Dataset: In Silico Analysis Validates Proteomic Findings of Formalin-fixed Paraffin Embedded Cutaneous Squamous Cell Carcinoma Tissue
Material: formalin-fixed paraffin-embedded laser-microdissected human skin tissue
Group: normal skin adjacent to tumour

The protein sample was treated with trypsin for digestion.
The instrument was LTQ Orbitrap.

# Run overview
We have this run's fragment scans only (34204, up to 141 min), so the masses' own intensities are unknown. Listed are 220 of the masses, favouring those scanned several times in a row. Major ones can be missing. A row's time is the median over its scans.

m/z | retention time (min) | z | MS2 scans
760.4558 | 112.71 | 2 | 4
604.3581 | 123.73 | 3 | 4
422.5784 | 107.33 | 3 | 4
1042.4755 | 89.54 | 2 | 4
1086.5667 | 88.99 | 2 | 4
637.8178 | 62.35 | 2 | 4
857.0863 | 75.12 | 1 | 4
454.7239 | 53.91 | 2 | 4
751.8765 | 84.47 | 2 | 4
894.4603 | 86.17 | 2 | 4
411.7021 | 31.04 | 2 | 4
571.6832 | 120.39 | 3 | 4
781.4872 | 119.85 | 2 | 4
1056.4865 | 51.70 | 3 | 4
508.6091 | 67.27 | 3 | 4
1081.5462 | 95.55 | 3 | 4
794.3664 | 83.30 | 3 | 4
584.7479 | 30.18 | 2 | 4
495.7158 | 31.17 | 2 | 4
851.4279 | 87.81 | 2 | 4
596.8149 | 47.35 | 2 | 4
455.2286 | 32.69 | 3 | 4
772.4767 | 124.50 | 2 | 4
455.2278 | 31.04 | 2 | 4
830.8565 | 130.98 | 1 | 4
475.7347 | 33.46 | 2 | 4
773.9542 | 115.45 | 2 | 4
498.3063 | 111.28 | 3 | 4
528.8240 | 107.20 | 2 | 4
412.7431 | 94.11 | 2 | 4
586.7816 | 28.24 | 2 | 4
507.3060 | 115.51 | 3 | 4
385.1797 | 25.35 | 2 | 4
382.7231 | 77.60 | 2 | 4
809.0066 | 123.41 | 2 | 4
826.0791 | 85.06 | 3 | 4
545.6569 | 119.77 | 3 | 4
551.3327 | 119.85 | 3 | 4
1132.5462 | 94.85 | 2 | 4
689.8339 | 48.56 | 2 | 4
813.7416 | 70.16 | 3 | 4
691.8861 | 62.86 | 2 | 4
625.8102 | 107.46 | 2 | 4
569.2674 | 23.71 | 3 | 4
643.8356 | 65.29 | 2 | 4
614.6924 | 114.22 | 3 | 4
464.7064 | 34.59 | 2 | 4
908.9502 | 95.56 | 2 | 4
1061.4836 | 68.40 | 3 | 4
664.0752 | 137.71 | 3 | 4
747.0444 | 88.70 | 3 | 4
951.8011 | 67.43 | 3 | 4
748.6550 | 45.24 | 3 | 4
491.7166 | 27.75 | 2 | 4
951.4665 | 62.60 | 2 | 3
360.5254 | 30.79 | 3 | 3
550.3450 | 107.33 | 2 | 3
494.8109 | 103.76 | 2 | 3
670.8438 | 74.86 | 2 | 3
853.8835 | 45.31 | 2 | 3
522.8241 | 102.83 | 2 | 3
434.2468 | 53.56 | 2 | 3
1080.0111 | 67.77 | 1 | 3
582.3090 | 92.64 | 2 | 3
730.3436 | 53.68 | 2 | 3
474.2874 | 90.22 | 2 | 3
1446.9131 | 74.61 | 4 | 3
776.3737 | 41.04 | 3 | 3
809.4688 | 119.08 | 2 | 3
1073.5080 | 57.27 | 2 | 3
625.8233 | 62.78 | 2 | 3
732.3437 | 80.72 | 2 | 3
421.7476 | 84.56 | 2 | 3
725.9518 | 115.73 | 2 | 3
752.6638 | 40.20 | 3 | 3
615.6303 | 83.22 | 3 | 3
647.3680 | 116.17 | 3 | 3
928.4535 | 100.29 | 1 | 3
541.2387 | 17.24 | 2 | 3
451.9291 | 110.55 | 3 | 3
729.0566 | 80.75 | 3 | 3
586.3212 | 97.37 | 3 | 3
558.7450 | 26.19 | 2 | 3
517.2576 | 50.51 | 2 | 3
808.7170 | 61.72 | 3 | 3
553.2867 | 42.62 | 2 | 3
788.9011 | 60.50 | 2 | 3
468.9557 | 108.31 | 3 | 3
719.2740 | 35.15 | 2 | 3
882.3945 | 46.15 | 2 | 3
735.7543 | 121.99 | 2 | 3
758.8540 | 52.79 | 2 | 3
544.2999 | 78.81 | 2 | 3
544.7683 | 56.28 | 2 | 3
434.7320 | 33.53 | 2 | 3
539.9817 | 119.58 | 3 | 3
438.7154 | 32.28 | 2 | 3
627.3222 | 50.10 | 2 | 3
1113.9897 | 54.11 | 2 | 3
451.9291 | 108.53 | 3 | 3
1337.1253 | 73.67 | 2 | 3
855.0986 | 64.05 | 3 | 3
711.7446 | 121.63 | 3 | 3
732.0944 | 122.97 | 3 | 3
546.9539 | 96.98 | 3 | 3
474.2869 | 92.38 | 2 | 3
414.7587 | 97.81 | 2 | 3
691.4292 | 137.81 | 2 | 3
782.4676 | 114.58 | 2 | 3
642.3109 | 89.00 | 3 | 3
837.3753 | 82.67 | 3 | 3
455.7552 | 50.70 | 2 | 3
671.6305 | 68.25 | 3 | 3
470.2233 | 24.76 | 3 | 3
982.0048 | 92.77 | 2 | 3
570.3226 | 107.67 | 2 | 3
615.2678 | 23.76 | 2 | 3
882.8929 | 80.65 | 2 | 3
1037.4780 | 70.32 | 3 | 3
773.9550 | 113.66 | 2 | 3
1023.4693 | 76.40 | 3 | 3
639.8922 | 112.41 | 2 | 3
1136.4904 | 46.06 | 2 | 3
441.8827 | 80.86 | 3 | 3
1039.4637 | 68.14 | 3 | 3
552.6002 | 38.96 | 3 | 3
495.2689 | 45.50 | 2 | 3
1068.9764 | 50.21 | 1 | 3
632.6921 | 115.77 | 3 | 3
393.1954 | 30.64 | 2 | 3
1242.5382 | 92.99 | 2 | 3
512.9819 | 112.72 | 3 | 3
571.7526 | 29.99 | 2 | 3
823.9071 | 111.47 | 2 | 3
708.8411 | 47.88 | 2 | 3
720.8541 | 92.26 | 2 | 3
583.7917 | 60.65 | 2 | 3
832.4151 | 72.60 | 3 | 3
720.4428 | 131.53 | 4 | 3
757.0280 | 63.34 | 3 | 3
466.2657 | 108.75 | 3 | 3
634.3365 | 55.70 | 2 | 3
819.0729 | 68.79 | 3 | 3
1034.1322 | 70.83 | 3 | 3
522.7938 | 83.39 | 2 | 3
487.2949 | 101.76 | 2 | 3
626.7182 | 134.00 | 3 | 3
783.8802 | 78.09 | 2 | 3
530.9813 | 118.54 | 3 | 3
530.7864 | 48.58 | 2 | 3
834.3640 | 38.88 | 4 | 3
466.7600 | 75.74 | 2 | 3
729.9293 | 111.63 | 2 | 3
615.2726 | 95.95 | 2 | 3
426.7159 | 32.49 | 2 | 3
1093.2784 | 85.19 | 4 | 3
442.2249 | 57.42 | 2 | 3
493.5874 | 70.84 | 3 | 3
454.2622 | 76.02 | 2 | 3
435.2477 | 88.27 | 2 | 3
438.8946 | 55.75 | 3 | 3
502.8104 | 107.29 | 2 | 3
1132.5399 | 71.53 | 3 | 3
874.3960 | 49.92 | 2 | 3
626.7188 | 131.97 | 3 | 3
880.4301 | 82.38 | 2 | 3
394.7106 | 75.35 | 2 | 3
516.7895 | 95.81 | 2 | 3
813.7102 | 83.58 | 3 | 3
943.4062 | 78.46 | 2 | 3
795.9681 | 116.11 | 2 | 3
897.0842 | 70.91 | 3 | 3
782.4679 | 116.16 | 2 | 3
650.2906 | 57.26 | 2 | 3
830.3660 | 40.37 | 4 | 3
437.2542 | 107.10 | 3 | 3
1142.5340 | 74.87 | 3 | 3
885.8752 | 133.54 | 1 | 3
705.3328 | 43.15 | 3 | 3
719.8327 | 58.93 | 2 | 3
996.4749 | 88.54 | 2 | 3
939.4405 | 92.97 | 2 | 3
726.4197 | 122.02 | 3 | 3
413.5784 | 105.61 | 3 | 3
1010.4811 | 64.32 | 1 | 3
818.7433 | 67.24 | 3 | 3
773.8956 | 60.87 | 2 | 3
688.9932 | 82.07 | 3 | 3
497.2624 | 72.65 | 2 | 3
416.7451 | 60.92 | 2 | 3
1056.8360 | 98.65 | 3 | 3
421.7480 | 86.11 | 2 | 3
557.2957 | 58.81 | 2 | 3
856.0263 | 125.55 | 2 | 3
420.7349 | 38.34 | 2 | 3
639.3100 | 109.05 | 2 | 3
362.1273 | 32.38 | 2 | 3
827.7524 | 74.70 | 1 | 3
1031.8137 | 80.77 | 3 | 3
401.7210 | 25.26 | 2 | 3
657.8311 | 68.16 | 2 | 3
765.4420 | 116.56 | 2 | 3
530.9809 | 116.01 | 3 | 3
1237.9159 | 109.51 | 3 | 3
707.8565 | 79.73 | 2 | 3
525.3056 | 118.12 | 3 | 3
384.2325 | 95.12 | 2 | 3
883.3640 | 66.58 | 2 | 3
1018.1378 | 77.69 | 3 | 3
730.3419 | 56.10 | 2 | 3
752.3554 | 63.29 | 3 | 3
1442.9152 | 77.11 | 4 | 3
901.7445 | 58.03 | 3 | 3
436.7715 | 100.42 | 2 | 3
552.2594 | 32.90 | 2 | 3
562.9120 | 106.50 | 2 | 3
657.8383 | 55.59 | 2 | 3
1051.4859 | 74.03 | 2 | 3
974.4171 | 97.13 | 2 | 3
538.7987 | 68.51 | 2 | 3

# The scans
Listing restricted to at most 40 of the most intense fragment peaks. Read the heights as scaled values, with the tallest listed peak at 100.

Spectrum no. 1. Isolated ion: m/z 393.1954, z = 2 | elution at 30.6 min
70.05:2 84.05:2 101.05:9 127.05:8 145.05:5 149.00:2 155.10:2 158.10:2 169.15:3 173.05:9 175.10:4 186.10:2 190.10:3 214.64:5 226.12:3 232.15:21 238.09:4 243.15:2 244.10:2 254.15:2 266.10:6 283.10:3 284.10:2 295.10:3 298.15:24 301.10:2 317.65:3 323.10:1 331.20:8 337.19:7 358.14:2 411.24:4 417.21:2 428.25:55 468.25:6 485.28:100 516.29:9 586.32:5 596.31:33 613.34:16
What each peak is: y(3) +VGR = 331.20, y(4) +P = 428.25, y(5) +G = 485.28, y(5)^2+ = 243.15, y(6) +Q = 613.34, b(2) +GD = 173.05, y(4)-17 = 411.24, y(5)-17 = 468.25, y(6)-17 = 596.31, b(3)-18 = 283.10, int(GPV) = 254.15
Sequence: GDQGPVGR
Conf.: leaning, 80%
From: Collagen alpha-2(I) chain (COL1A2, P08123), if the peptide is right

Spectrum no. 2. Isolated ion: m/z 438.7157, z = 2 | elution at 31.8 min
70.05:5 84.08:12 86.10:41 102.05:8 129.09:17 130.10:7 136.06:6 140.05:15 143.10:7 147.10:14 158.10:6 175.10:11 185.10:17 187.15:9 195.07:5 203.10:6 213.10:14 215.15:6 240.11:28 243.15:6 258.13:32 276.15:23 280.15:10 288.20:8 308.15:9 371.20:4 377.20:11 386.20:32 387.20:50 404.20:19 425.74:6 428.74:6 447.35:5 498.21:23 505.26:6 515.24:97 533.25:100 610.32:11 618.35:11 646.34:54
What each peak is: y(2) +EK = 276.15, y(4) +EQ = 533.25, y(5) +I = 646.34, y(3)-18 = 386.20, y(4)-18 = 515.24, a(2) = 203.10, imm. L/I = 86.10
Sequence: ETIEQEK
Conf.: leaning, 80%
From: Thymosin beta-4 (TMSB4X, P62328) (or a close relative), if the peptide is right

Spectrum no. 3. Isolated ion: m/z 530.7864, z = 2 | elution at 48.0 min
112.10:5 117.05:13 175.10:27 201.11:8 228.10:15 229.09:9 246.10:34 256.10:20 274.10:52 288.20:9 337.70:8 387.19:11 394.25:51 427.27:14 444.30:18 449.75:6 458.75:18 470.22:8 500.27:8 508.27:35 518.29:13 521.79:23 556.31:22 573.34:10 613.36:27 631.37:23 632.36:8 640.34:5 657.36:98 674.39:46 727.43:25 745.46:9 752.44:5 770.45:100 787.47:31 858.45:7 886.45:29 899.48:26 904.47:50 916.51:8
What each peak is: y(3) +LRR = 444.30, y(4) +E = 573.34, y(5) +T = 674.39, y(5)^2+ = 337.70, y(6) +I = 787.47, y(6)^2+ = 394.25, y(7) +E = 916.51, y(7)^2+ = 458.75, b(2) +[+57.0215]-SE = 274.10, b(3) +I = 387.19, b(7) = 886.45, y(3)-17 = 427.27, y(4)-17 = 556.31, y(5)-17 = 657.36, y(6)-17 = 770.45, y(7)-17 = 899.48, y(7)-18^2+ = 449.75, b(4)-18 = 470.22, prec-18^2+ = 521.79
Sequence: [+57.0215]-SEITELRR
Conf.: leaning, 80%
From: Keratin, type I cytoskeletal 10 (KRT10, P13645) (or a close relative), if the peptide is right

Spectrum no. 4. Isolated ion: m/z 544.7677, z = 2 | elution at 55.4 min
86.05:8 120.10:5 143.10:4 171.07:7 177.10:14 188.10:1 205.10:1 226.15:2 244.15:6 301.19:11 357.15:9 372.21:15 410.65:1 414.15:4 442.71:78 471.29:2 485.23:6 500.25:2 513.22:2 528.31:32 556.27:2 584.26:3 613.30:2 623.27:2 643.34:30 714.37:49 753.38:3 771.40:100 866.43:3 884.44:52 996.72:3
What each peak is: y(3) +GPK = 301.19, y(5) +VA = 471.29, y(6) +G = 528.31, y(7) +D = 643.34, y(8) +A = 714.37, y(9) +G = 771.40, y(10) +P[+15.9949] = 884.44, b(2) +GF = 205.10, y(9)-18 = 753.38, y(10)-18 = 866.43, a(2) = 177.10
Sequence: GFP[+15.9949]GADGVAGPK
Conf.: fairly confident, 90%
From: Collagen alpha-1(I) chain (COL1A1, P02452)

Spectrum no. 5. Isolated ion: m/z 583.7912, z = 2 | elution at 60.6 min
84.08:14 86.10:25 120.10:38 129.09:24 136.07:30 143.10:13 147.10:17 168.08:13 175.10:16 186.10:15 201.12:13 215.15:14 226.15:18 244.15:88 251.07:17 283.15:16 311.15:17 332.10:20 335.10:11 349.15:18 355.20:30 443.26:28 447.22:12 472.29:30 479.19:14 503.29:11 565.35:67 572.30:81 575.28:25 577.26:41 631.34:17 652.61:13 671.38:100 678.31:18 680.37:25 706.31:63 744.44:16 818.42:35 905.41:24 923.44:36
What each peak is: y(4) = 443.26, y(5) +E = 572.30, y(6) +V = 671.38, b(3) +QGY = 349.15, b(8) = 923.44, y(3)-17 = 355.20, b(2)-18 = 168.08, b(4)-17 = 479.19, b(6)-18 = 706.31, b(8)-18 = 905.41, prec-17^2+ = 575.28, int(FVEA) = 447.22
Sequence: QGYFVEAQPK
Conf.: confident, 99%
From: Serum amyloid P-component (APCS, P02743)

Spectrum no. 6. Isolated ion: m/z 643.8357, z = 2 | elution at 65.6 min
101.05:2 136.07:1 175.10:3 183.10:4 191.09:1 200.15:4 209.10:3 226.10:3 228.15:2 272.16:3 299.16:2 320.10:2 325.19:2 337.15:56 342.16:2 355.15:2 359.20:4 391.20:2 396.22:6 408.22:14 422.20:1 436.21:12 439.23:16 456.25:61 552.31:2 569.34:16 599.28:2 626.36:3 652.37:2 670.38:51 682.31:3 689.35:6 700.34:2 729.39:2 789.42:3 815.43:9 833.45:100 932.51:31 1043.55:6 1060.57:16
What each peak is: y(3) +PSR = 359.20, y(4) +P = 456.25, y(5) +L = 569.34, y(6) +T = 670.38, y(7) +Y = 833.45, y(8) +V = 932.51, y(9) +Q = 1060.57, y(4)-17 = 439.23, y(5)-17 = 552.31, y(6)-18 = 652.37, y(7)-18 = 815.43, y(7)-18^2+ = 408.22, y(9)-17 = 1043.55, b(3)-18 = 337.15, b(4)-18 = 436.21, b(5)-18 = 599.28
Sequence: EPQVYTLPPSR
Conf.: confident, 99%
From: Immunoglobulin gamma-1 heavy chain (P0DOX5) (or a close relative)

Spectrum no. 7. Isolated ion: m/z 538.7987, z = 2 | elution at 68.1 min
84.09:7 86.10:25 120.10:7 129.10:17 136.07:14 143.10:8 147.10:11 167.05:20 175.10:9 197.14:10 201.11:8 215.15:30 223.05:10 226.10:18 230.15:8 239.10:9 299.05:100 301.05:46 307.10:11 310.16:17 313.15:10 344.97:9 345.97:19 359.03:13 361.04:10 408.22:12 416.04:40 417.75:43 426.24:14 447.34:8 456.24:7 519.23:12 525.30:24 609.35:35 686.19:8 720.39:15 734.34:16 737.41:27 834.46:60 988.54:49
What each peak is: y(5) = 609.35, y(6) +Q = 737.41, y(7) +P = 834.46, y(7)^2+ = 417.75, y(6)-17 = 720.39, int(PQS) = 313.15, imm. L/I = 86.10
Sequence: ELPQSIVYK
Conf.: fairly confident, 90%
From: EGF-containing fibulin-like extracellular matrix protein 1 (EFEMP1, Q12805)

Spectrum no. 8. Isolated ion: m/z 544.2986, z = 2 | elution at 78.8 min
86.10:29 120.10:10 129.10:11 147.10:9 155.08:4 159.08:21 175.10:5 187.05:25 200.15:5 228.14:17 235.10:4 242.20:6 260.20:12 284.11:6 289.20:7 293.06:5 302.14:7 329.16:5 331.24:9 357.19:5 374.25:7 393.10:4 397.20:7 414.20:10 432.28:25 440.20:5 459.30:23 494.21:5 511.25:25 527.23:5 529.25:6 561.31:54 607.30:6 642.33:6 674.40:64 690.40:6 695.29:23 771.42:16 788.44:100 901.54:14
What each peak is: y(2) +IK = 260.20, y(3) +A = 331.24, y(4) +T = 432.28, y(5) +E = 561.31, y(6) +I = 674.40, y(7) +N = 788.44, y(8) +L = 901.54, b(4) = 414.20, y(7)-17 = 771.42, imm. L/I = 86.10
Sequence: DALNIETAIK
Conf.: confident, 99%
From: Annexin A2 (ANXA2, P07355) (or a close relative)

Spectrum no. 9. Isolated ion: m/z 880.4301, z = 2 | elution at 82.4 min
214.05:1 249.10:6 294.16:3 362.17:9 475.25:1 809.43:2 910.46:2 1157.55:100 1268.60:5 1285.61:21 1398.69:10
What each peak is: y(11) = 1157.55, y(12) +Q = 1285.61, y(13) +L = 1398.69, b(4) = 475.25, y(12)-17 = 1268.60
Sequence: TM[+15.9949]LLQPAGSLGSYSYR
Conf.: tentative, 60%
From: Prostaglandin-H2 D-isomerase (PTGDS, P41222), if the peptide is right

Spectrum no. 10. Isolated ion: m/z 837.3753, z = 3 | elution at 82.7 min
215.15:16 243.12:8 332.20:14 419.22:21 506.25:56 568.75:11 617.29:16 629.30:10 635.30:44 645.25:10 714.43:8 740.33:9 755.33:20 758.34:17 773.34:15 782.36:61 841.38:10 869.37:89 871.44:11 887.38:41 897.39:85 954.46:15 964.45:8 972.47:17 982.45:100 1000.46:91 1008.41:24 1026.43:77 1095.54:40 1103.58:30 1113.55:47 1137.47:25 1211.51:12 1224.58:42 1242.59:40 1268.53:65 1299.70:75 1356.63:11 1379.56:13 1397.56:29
What each peak is: y(5) = 419.22, y(6) +S = 506.25, y(7) +E = 635.30, y(8) +F = 782.36, y(9) +D = 897.39, y(10) +E = 1026.43, y(12) +GQ = 1211.51, y(13) +G = 1268.53, y(14) +E = 1397.56, b(6) = 773.34, b(7) +N = 887.38, b(8) +L = 1000.46, b(9) +L = 1113.55, b(10) +E = 1242.59, b(12) +GG = 1356.63, y(7)-18 = 617.29, y(10)-18 = 1008.41, y(11)-17 = 1137.47, y(14)-18 = 1379.56, b(6)-18 = 755.33, b(7)-18 = 869.37, b(8)-18 = 982.45, b(9)-18 = 1095.54, b(10)-18 = 1224.58, a(8) = 972.47
Sequence: EIETYHNLLEGGQEDFESSGAGK
Conf.: confident, 99%
From: Keratin, type I cytoskeletal 9 (KRT9, P35527) (or a close relative)

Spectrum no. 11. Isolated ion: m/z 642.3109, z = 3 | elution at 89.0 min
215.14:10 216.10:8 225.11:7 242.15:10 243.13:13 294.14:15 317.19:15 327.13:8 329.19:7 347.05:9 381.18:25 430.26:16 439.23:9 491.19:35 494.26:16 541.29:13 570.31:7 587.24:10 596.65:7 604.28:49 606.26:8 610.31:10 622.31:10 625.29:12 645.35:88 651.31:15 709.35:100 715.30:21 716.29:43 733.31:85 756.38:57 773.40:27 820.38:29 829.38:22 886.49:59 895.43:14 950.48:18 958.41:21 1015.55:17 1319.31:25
What each peak is: y(2) +M[+15.9949]K = 294.14, y(3) +S = 381.18, y(4) +L = 494.26, y(5) +Q = 622.31, y(6) +S = 709.35, y(8) +LQ = 950.48, b(4) = 491.19, b(5) +L = 604.28, b(6) +E = 733.31, y(6)-64 = 645.35, y(7)-64 = 773.40, y(7)-17 = 820.38, y(8)-64 = 886.49, b(5)-17 = 587.24, b(6)-18 = 715.30, b(6)-17 = 716.29, b(7)-17 = 829.38, b(8)-17 = 958.41, int(LE) = 243.13
Sequence: TM[+15.9949]QNLEIELQSQLSM[+15.9949]K
Conf.: confident, 99%
From: Keratin, type I cytoskeletal 14 (KRT14, P02533) (or a close relative)

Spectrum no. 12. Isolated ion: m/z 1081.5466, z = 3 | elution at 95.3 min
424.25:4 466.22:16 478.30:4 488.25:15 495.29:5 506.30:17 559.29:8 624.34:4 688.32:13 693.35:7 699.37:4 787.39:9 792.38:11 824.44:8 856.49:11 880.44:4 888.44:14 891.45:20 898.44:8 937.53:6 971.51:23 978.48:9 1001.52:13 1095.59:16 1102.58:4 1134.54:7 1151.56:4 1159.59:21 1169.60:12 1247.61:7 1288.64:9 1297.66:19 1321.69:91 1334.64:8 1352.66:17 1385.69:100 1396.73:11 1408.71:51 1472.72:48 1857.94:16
What each peak is: y(4) = 488.25, y(5) +A = 559.29, y(6) +E = 688.32, y(7) +V = 787.39, y(8) +T = 888.44, y(9) +L = 1001.52, y(10) +T = 1102.58, y(11) +G = 1159.59, y(12) +E = 1288.64, y(13) +P = 1385.69, y(13)^2+ = 693.35, y(14) +S = 1472.72, y(17)^2+ +SSL = 880.44, b(4) = 506.30, b(8) = 856.49, b(9) +D = 971.51, b(12) +PTQ = 1297.66, b(13) +V = 1396.73, b(18) = 1857.94, y(4)-64 = 424.25, y(5)-64 = 495.29, y(9)-64 = 937.53, y(11)-64 = 1095.59, y(13)-64 = 1321.69, b(23)-17^2+ = 1169.60, a(4) = 478.30
Sequence: KYTLPPGVDPTQVSSSLSPEGTLTVEAPM[+15.9949]PK
Conf.: confident, 99%
From: Heat shock protein beta-1 (HSPB1, P04792)

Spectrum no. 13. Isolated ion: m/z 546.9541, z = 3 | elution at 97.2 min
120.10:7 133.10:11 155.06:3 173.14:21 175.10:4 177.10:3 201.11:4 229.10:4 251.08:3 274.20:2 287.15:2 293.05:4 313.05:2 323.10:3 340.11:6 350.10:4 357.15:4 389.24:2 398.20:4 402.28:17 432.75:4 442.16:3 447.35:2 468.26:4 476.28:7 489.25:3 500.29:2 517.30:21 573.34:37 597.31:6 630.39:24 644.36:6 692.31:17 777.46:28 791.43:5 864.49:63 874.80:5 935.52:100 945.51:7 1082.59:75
What each peak is: y(3) +KVR = 402.28, y(4) +D = 517.30, y(5) +I = 630.39, y(6) +F = 777.46, y(6)^2+ = 389.24, y(7) +S = 864.49, y(7)^2+ = 432.75, y(8) +A = 935.52, y(8)^2+ = 468.26, y(9) +F = 1082.59, y(4)-17 = 500.29, y(10)-17^2+ = 597.31, int(NNQ) = 357.15
Sequence: SLNNQFASFIDKVR
Conf.: confident, 99%
From: Keratin, type II cytoskeletal 1 (KRT1, P04264) (or a close relative)

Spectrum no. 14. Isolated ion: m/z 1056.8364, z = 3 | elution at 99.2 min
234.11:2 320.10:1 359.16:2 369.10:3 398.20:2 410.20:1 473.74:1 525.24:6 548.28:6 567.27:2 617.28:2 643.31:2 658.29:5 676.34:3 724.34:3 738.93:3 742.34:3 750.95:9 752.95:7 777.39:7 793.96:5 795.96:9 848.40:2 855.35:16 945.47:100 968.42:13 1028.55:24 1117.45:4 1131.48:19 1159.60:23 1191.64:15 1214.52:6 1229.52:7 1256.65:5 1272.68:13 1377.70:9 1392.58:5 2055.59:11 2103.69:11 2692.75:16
What each peak is: y(5) = 548.28, y(6) +Q = 676.34, y(7) +T = 777.39, y(9) +PA = 945.47, y(11) +TL = 1159.60, y(12) +L = 1272.68, b(12) = 1229.52, b(13) +Y = 1392.58, b(5)-18 = 525.24, int(PATQ) = 398.20, int(PPSQ) = 410.20
Sequence: NFPPSQDASGDLYTTSSQLTLPATQC[+57.0215]LAGK
Conf.: fairly confident, 90%
From: Immunoglobulin heavy constant alpha 1 (IGHA1, P01876)

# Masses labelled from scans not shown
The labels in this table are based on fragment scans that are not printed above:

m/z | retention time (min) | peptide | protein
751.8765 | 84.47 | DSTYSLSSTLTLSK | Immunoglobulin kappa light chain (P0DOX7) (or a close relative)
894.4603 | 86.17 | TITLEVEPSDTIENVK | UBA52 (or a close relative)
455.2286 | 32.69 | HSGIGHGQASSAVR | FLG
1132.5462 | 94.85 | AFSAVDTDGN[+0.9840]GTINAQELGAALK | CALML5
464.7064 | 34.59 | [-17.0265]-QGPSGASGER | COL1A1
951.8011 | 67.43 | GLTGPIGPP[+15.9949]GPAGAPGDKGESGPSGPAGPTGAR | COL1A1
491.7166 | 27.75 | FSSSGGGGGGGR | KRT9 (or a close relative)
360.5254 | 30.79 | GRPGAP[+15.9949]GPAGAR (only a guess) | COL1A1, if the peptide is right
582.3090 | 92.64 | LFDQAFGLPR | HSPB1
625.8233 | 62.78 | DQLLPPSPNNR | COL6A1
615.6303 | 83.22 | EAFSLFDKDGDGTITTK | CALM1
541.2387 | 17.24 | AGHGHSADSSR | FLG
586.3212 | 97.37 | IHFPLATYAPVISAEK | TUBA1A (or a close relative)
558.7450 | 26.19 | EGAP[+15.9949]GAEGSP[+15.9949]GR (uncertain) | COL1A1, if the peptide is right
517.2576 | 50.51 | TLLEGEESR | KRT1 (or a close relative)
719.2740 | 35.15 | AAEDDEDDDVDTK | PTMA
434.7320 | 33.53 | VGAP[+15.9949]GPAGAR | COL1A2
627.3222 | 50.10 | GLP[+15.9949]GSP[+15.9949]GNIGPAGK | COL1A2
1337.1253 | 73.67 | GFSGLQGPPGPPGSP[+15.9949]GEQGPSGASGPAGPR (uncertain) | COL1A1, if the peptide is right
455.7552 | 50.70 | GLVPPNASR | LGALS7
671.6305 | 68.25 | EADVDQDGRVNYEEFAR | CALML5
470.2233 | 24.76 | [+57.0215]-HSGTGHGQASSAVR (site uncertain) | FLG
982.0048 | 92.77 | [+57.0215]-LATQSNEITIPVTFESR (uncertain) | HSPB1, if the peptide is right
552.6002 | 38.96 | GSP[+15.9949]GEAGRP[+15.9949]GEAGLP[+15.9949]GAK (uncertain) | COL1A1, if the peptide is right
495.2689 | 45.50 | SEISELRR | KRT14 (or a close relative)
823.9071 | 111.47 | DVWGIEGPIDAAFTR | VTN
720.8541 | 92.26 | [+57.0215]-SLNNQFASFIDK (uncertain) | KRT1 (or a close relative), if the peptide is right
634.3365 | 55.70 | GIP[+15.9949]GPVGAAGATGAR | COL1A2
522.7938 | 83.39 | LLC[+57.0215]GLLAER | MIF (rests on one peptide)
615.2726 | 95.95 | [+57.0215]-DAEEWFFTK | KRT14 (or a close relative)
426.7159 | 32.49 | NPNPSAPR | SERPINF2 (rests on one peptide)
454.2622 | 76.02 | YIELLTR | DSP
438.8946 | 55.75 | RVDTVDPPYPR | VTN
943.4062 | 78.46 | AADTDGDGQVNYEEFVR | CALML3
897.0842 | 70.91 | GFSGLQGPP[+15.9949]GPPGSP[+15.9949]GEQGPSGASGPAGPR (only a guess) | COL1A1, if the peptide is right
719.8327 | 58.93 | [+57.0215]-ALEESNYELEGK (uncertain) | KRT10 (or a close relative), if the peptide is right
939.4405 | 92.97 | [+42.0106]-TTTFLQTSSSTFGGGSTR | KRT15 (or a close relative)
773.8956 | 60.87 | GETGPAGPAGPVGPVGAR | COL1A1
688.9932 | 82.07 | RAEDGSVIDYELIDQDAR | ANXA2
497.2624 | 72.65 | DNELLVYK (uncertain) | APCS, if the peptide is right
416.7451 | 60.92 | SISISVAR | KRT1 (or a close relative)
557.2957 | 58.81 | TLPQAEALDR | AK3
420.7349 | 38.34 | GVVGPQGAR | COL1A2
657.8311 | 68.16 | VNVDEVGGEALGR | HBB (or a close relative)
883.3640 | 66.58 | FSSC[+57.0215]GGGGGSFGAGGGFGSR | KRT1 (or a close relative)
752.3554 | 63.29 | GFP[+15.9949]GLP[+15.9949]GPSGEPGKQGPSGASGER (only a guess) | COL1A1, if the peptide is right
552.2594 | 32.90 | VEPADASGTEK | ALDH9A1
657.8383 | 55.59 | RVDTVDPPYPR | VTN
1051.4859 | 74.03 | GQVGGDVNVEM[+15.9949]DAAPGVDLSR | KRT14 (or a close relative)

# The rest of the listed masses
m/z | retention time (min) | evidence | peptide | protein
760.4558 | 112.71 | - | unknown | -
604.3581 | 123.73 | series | likely an ethoxylated polymer, one of a series with steps of C2H4O | -
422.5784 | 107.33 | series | likely an ethoxylated polymer, one of a series with steps of C2H4O | -
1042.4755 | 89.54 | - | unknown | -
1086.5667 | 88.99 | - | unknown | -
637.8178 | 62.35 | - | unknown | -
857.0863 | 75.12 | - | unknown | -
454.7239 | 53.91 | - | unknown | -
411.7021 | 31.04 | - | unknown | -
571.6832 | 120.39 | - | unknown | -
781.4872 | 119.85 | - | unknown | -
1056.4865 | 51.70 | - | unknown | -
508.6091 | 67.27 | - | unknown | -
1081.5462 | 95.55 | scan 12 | KYTLPPGVDPTQVSSSLSPEGTLTVEAPM[+15.9949]PK | HSPB1
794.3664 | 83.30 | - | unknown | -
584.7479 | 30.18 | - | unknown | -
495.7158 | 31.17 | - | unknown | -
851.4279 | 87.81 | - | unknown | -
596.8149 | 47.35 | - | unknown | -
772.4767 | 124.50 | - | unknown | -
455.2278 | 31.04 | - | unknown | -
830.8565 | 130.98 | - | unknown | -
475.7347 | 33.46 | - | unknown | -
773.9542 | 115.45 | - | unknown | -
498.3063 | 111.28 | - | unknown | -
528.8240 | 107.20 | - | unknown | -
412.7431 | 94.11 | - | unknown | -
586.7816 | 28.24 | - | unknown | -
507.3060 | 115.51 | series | likely an ethoxylated polymer, one of a series with steps of C2H4O | -
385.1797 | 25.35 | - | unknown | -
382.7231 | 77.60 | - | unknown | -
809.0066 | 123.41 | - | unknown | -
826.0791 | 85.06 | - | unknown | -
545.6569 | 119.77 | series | likely an ethoxylated polymer, one of a series with steps of C2H4O | -
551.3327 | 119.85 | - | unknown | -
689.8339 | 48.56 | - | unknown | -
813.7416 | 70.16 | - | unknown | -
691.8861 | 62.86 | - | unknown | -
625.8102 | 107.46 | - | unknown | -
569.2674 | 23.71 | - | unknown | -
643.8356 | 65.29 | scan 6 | EPQVYTLPPSR | Immunoglobulin gamma-1 heavy chain (P0DOX5) (or a close relative)
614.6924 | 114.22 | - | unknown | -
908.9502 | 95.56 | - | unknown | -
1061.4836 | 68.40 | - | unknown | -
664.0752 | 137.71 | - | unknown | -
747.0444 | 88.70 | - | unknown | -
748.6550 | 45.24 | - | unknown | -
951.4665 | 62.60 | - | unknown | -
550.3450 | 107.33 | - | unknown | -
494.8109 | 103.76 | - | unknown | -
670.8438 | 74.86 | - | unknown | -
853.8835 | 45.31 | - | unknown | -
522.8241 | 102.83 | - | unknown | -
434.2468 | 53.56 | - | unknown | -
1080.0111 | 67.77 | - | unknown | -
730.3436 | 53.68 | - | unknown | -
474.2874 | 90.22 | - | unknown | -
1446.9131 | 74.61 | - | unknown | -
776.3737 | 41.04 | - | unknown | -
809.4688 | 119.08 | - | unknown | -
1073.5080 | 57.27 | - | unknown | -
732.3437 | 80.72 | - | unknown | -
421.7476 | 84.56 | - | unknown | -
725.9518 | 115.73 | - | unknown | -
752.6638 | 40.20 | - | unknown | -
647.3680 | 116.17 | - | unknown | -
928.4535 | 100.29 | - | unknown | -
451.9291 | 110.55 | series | likely an ethoxylated polymer, one of a series with steps of C2H4O | -
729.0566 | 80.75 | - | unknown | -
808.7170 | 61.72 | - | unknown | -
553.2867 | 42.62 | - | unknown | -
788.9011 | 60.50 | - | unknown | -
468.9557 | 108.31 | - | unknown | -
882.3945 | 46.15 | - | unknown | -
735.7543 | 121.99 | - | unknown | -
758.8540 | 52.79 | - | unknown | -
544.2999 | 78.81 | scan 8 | DALNIETAIK | ANXA2 (or a close relative)
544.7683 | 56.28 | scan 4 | GFP[+15.9949]GADGVAGPK | COL1A1
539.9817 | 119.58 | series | likely an ethoxylated polymer, one of a series with steps of C2H4O | -
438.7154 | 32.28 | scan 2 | ETIEQEK (uncertain) | TMSB4X (or a close relative), if the peptide is right
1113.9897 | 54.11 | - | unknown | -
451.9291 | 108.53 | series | likely an ethoxylated polymer, one of a series with steps of C2H4O | -
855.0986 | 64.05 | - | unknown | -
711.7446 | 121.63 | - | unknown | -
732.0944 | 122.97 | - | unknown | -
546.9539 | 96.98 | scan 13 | SLNNQFASFIDKVR | KRT1 (or a close relative)
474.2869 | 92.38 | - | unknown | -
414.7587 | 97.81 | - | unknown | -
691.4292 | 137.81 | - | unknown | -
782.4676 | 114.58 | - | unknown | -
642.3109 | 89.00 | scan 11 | TM[+15.9949]QNLEIELQSQLSM[+15.9949]K | KRT14 (or a close relative)
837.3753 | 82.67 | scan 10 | EIETYHNLLEGGQEDFESSGAGK | KRT9 (or a close relative)
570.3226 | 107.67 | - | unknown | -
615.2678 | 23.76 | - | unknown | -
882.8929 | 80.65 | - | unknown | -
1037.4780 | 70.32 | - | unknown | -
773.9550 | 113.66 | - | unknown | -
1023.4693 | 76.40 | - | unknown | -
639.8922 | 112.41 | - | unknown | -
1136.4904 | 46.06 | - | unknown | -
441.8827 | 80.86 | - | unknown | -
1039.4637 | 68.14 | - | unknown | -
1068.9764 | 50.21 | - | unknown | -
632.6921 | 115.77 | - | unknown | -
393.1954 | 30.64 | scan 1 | GDQGPVGR (uncertain) | COL1A2, if the peptide is right
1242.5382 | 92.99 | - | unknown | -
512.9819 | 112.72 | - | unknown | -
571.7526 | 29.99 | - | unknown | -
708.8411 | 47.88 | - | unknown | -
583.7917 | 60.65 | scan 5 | QGYFVEAQPK | APCS
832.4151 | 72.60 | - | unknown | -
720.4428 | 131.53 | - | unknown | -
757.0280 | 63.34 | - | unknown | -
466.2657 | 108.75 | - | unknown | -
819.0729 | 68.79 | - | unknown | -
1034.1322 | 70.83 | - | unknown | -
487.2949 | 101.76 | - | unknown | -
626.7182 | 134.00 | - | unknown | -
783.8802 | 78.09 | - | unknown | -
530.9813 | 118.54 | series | likely an ethoxylated polymer, one of a series with steps of C2H4O | -
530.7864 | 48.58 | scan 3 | [+57.0215]-SEITELRR (uncertain) | KRT10 (or a close relative), if the peptide is right
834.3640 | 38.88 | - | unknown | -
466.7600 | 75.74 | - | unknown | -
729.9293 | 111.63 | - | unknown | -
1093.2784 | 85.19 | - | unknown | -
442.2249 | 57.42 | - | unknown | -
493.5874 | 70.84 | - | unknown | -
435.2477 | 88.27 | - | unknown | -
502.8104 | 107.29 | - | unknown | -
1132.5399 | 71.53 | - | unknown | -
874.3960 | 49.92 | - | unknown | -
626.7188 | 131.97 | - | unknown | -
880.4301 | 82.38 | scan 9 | TM[+15.9949]LLQPAGSLGSYSYR (uncertain) | PTGDS, if the peptide is right
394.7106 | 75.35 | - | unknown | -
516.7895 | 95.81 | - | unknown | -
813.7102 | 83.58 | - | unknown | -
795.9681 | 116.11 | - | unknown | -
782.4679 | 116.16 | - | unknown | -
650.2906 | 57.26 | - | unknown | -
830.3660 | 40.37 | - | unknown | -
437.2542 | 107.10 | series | likely an ethoxylated polymer, one of a series with steps of C2H4O | -
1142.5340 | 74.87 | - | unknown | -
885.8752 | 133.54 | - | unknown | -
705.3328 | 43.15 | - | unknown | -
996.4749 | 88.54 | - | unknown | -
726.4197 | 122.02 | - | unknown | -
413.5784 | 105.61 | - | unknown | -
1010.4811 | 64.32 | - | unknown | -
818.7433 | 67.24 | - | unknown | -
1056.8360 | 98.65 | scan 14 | NFPPSQDASGDLYTTSSQLTLPATQC[+57.0215]LAGK | IGHA1
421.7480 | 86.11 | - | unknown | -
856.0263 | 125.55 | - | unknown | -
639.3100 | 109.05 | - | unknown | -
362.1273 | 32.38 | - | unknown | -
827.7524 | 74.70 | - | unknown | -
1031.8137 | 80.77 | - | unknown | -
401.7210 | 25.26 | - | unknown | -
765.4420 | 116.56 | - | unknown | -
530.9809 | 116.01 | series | likely an ethoxylated polymer, one of a series with steps of C2H4O | -
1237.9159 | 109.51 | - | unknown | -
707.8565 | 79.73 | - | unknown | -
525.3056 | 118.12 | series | likely an ethoxylated polymer, one of a series with steps of C2H4O | -
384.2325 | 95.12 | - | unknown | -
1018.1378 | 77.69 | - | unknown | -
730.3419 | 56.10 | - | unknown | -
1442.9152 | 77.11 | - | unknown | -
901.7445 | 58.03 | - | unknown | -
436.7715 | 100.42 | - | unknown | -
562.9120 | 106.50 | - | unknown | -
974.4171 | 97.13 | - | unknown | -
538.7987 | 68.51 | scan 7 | ELPQSIVYK | EFEMP1

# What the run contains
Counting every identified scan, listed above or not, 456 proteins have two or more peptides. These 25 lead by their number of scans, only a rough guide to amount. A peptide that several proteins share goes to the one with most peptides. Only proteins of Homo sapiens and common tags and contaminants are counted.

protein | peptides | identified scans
Collagen alpha-1(I) chain (COL1A1, P02452) | 62 | 217
Filaggrin (FLG, P20930) | 75 | 152
Collagen alpha-2(I) chain (COL1A2, P08123) | 51 | 112
Keratin, type II cytoskeletal 1 (KRT1, P04264) | 42 | 99
Collagen alpha-1(III) chain (COL3A1, P02461) | 46 | 98
Collagen alpha-3(VI) chain (COL6A3, P12111) | 57 | 79
Albumin (ALB, P02768) | 36 | 68
Desmoplakin (DSP, P15924) | 60 | 65
Galectin-7 (LGALS7, P47929) | 14 | 65
Keratin, type I cytoskeletal 10 (KRT10, P13645) | 29 | 61
Vimentin (VIM, P08670) | 36 | 60
Keratin, type I cytoskeletal 14 (KRT14, P02533) | 28 | 60
Actin, cytoplasmic 2 (ACTG1, P63261) | 21 | 46
Neuroblast differentiation-associated protein AHNAK (AHNAK, Q09666) | 41 | 44
Keratin, type II cytoskeletal 5 (KRT5, P13647) | 21 | 40
Plectin (PLEC, Q15149) | 38 | 39
Prelamin-A/C (LMNA, P02545) | 33 | 37
Histone H4 (H4C1, P62805) | 11 | 32
Heat shock protein beta-1 (HSPB1, P04792) | 11 | 32
Annexin A2 (ANXA2, P07355) | 16 | 30
Serum amyloid P-component (APCS, P02743) | 8 | 29
Calmodulin-like protein 5 (CALML5, Q9NZT1) | 11 | 28
Collagen alpha-1(VI) chain (COL6A1, P12109) | 16 | 27
Histone H2B type 1-K (H2BC12, O60814) (or a close relative) | 12 | 25
Keratin, type I cytoskeletal 9 (KRT9, P35527) | 12 | 25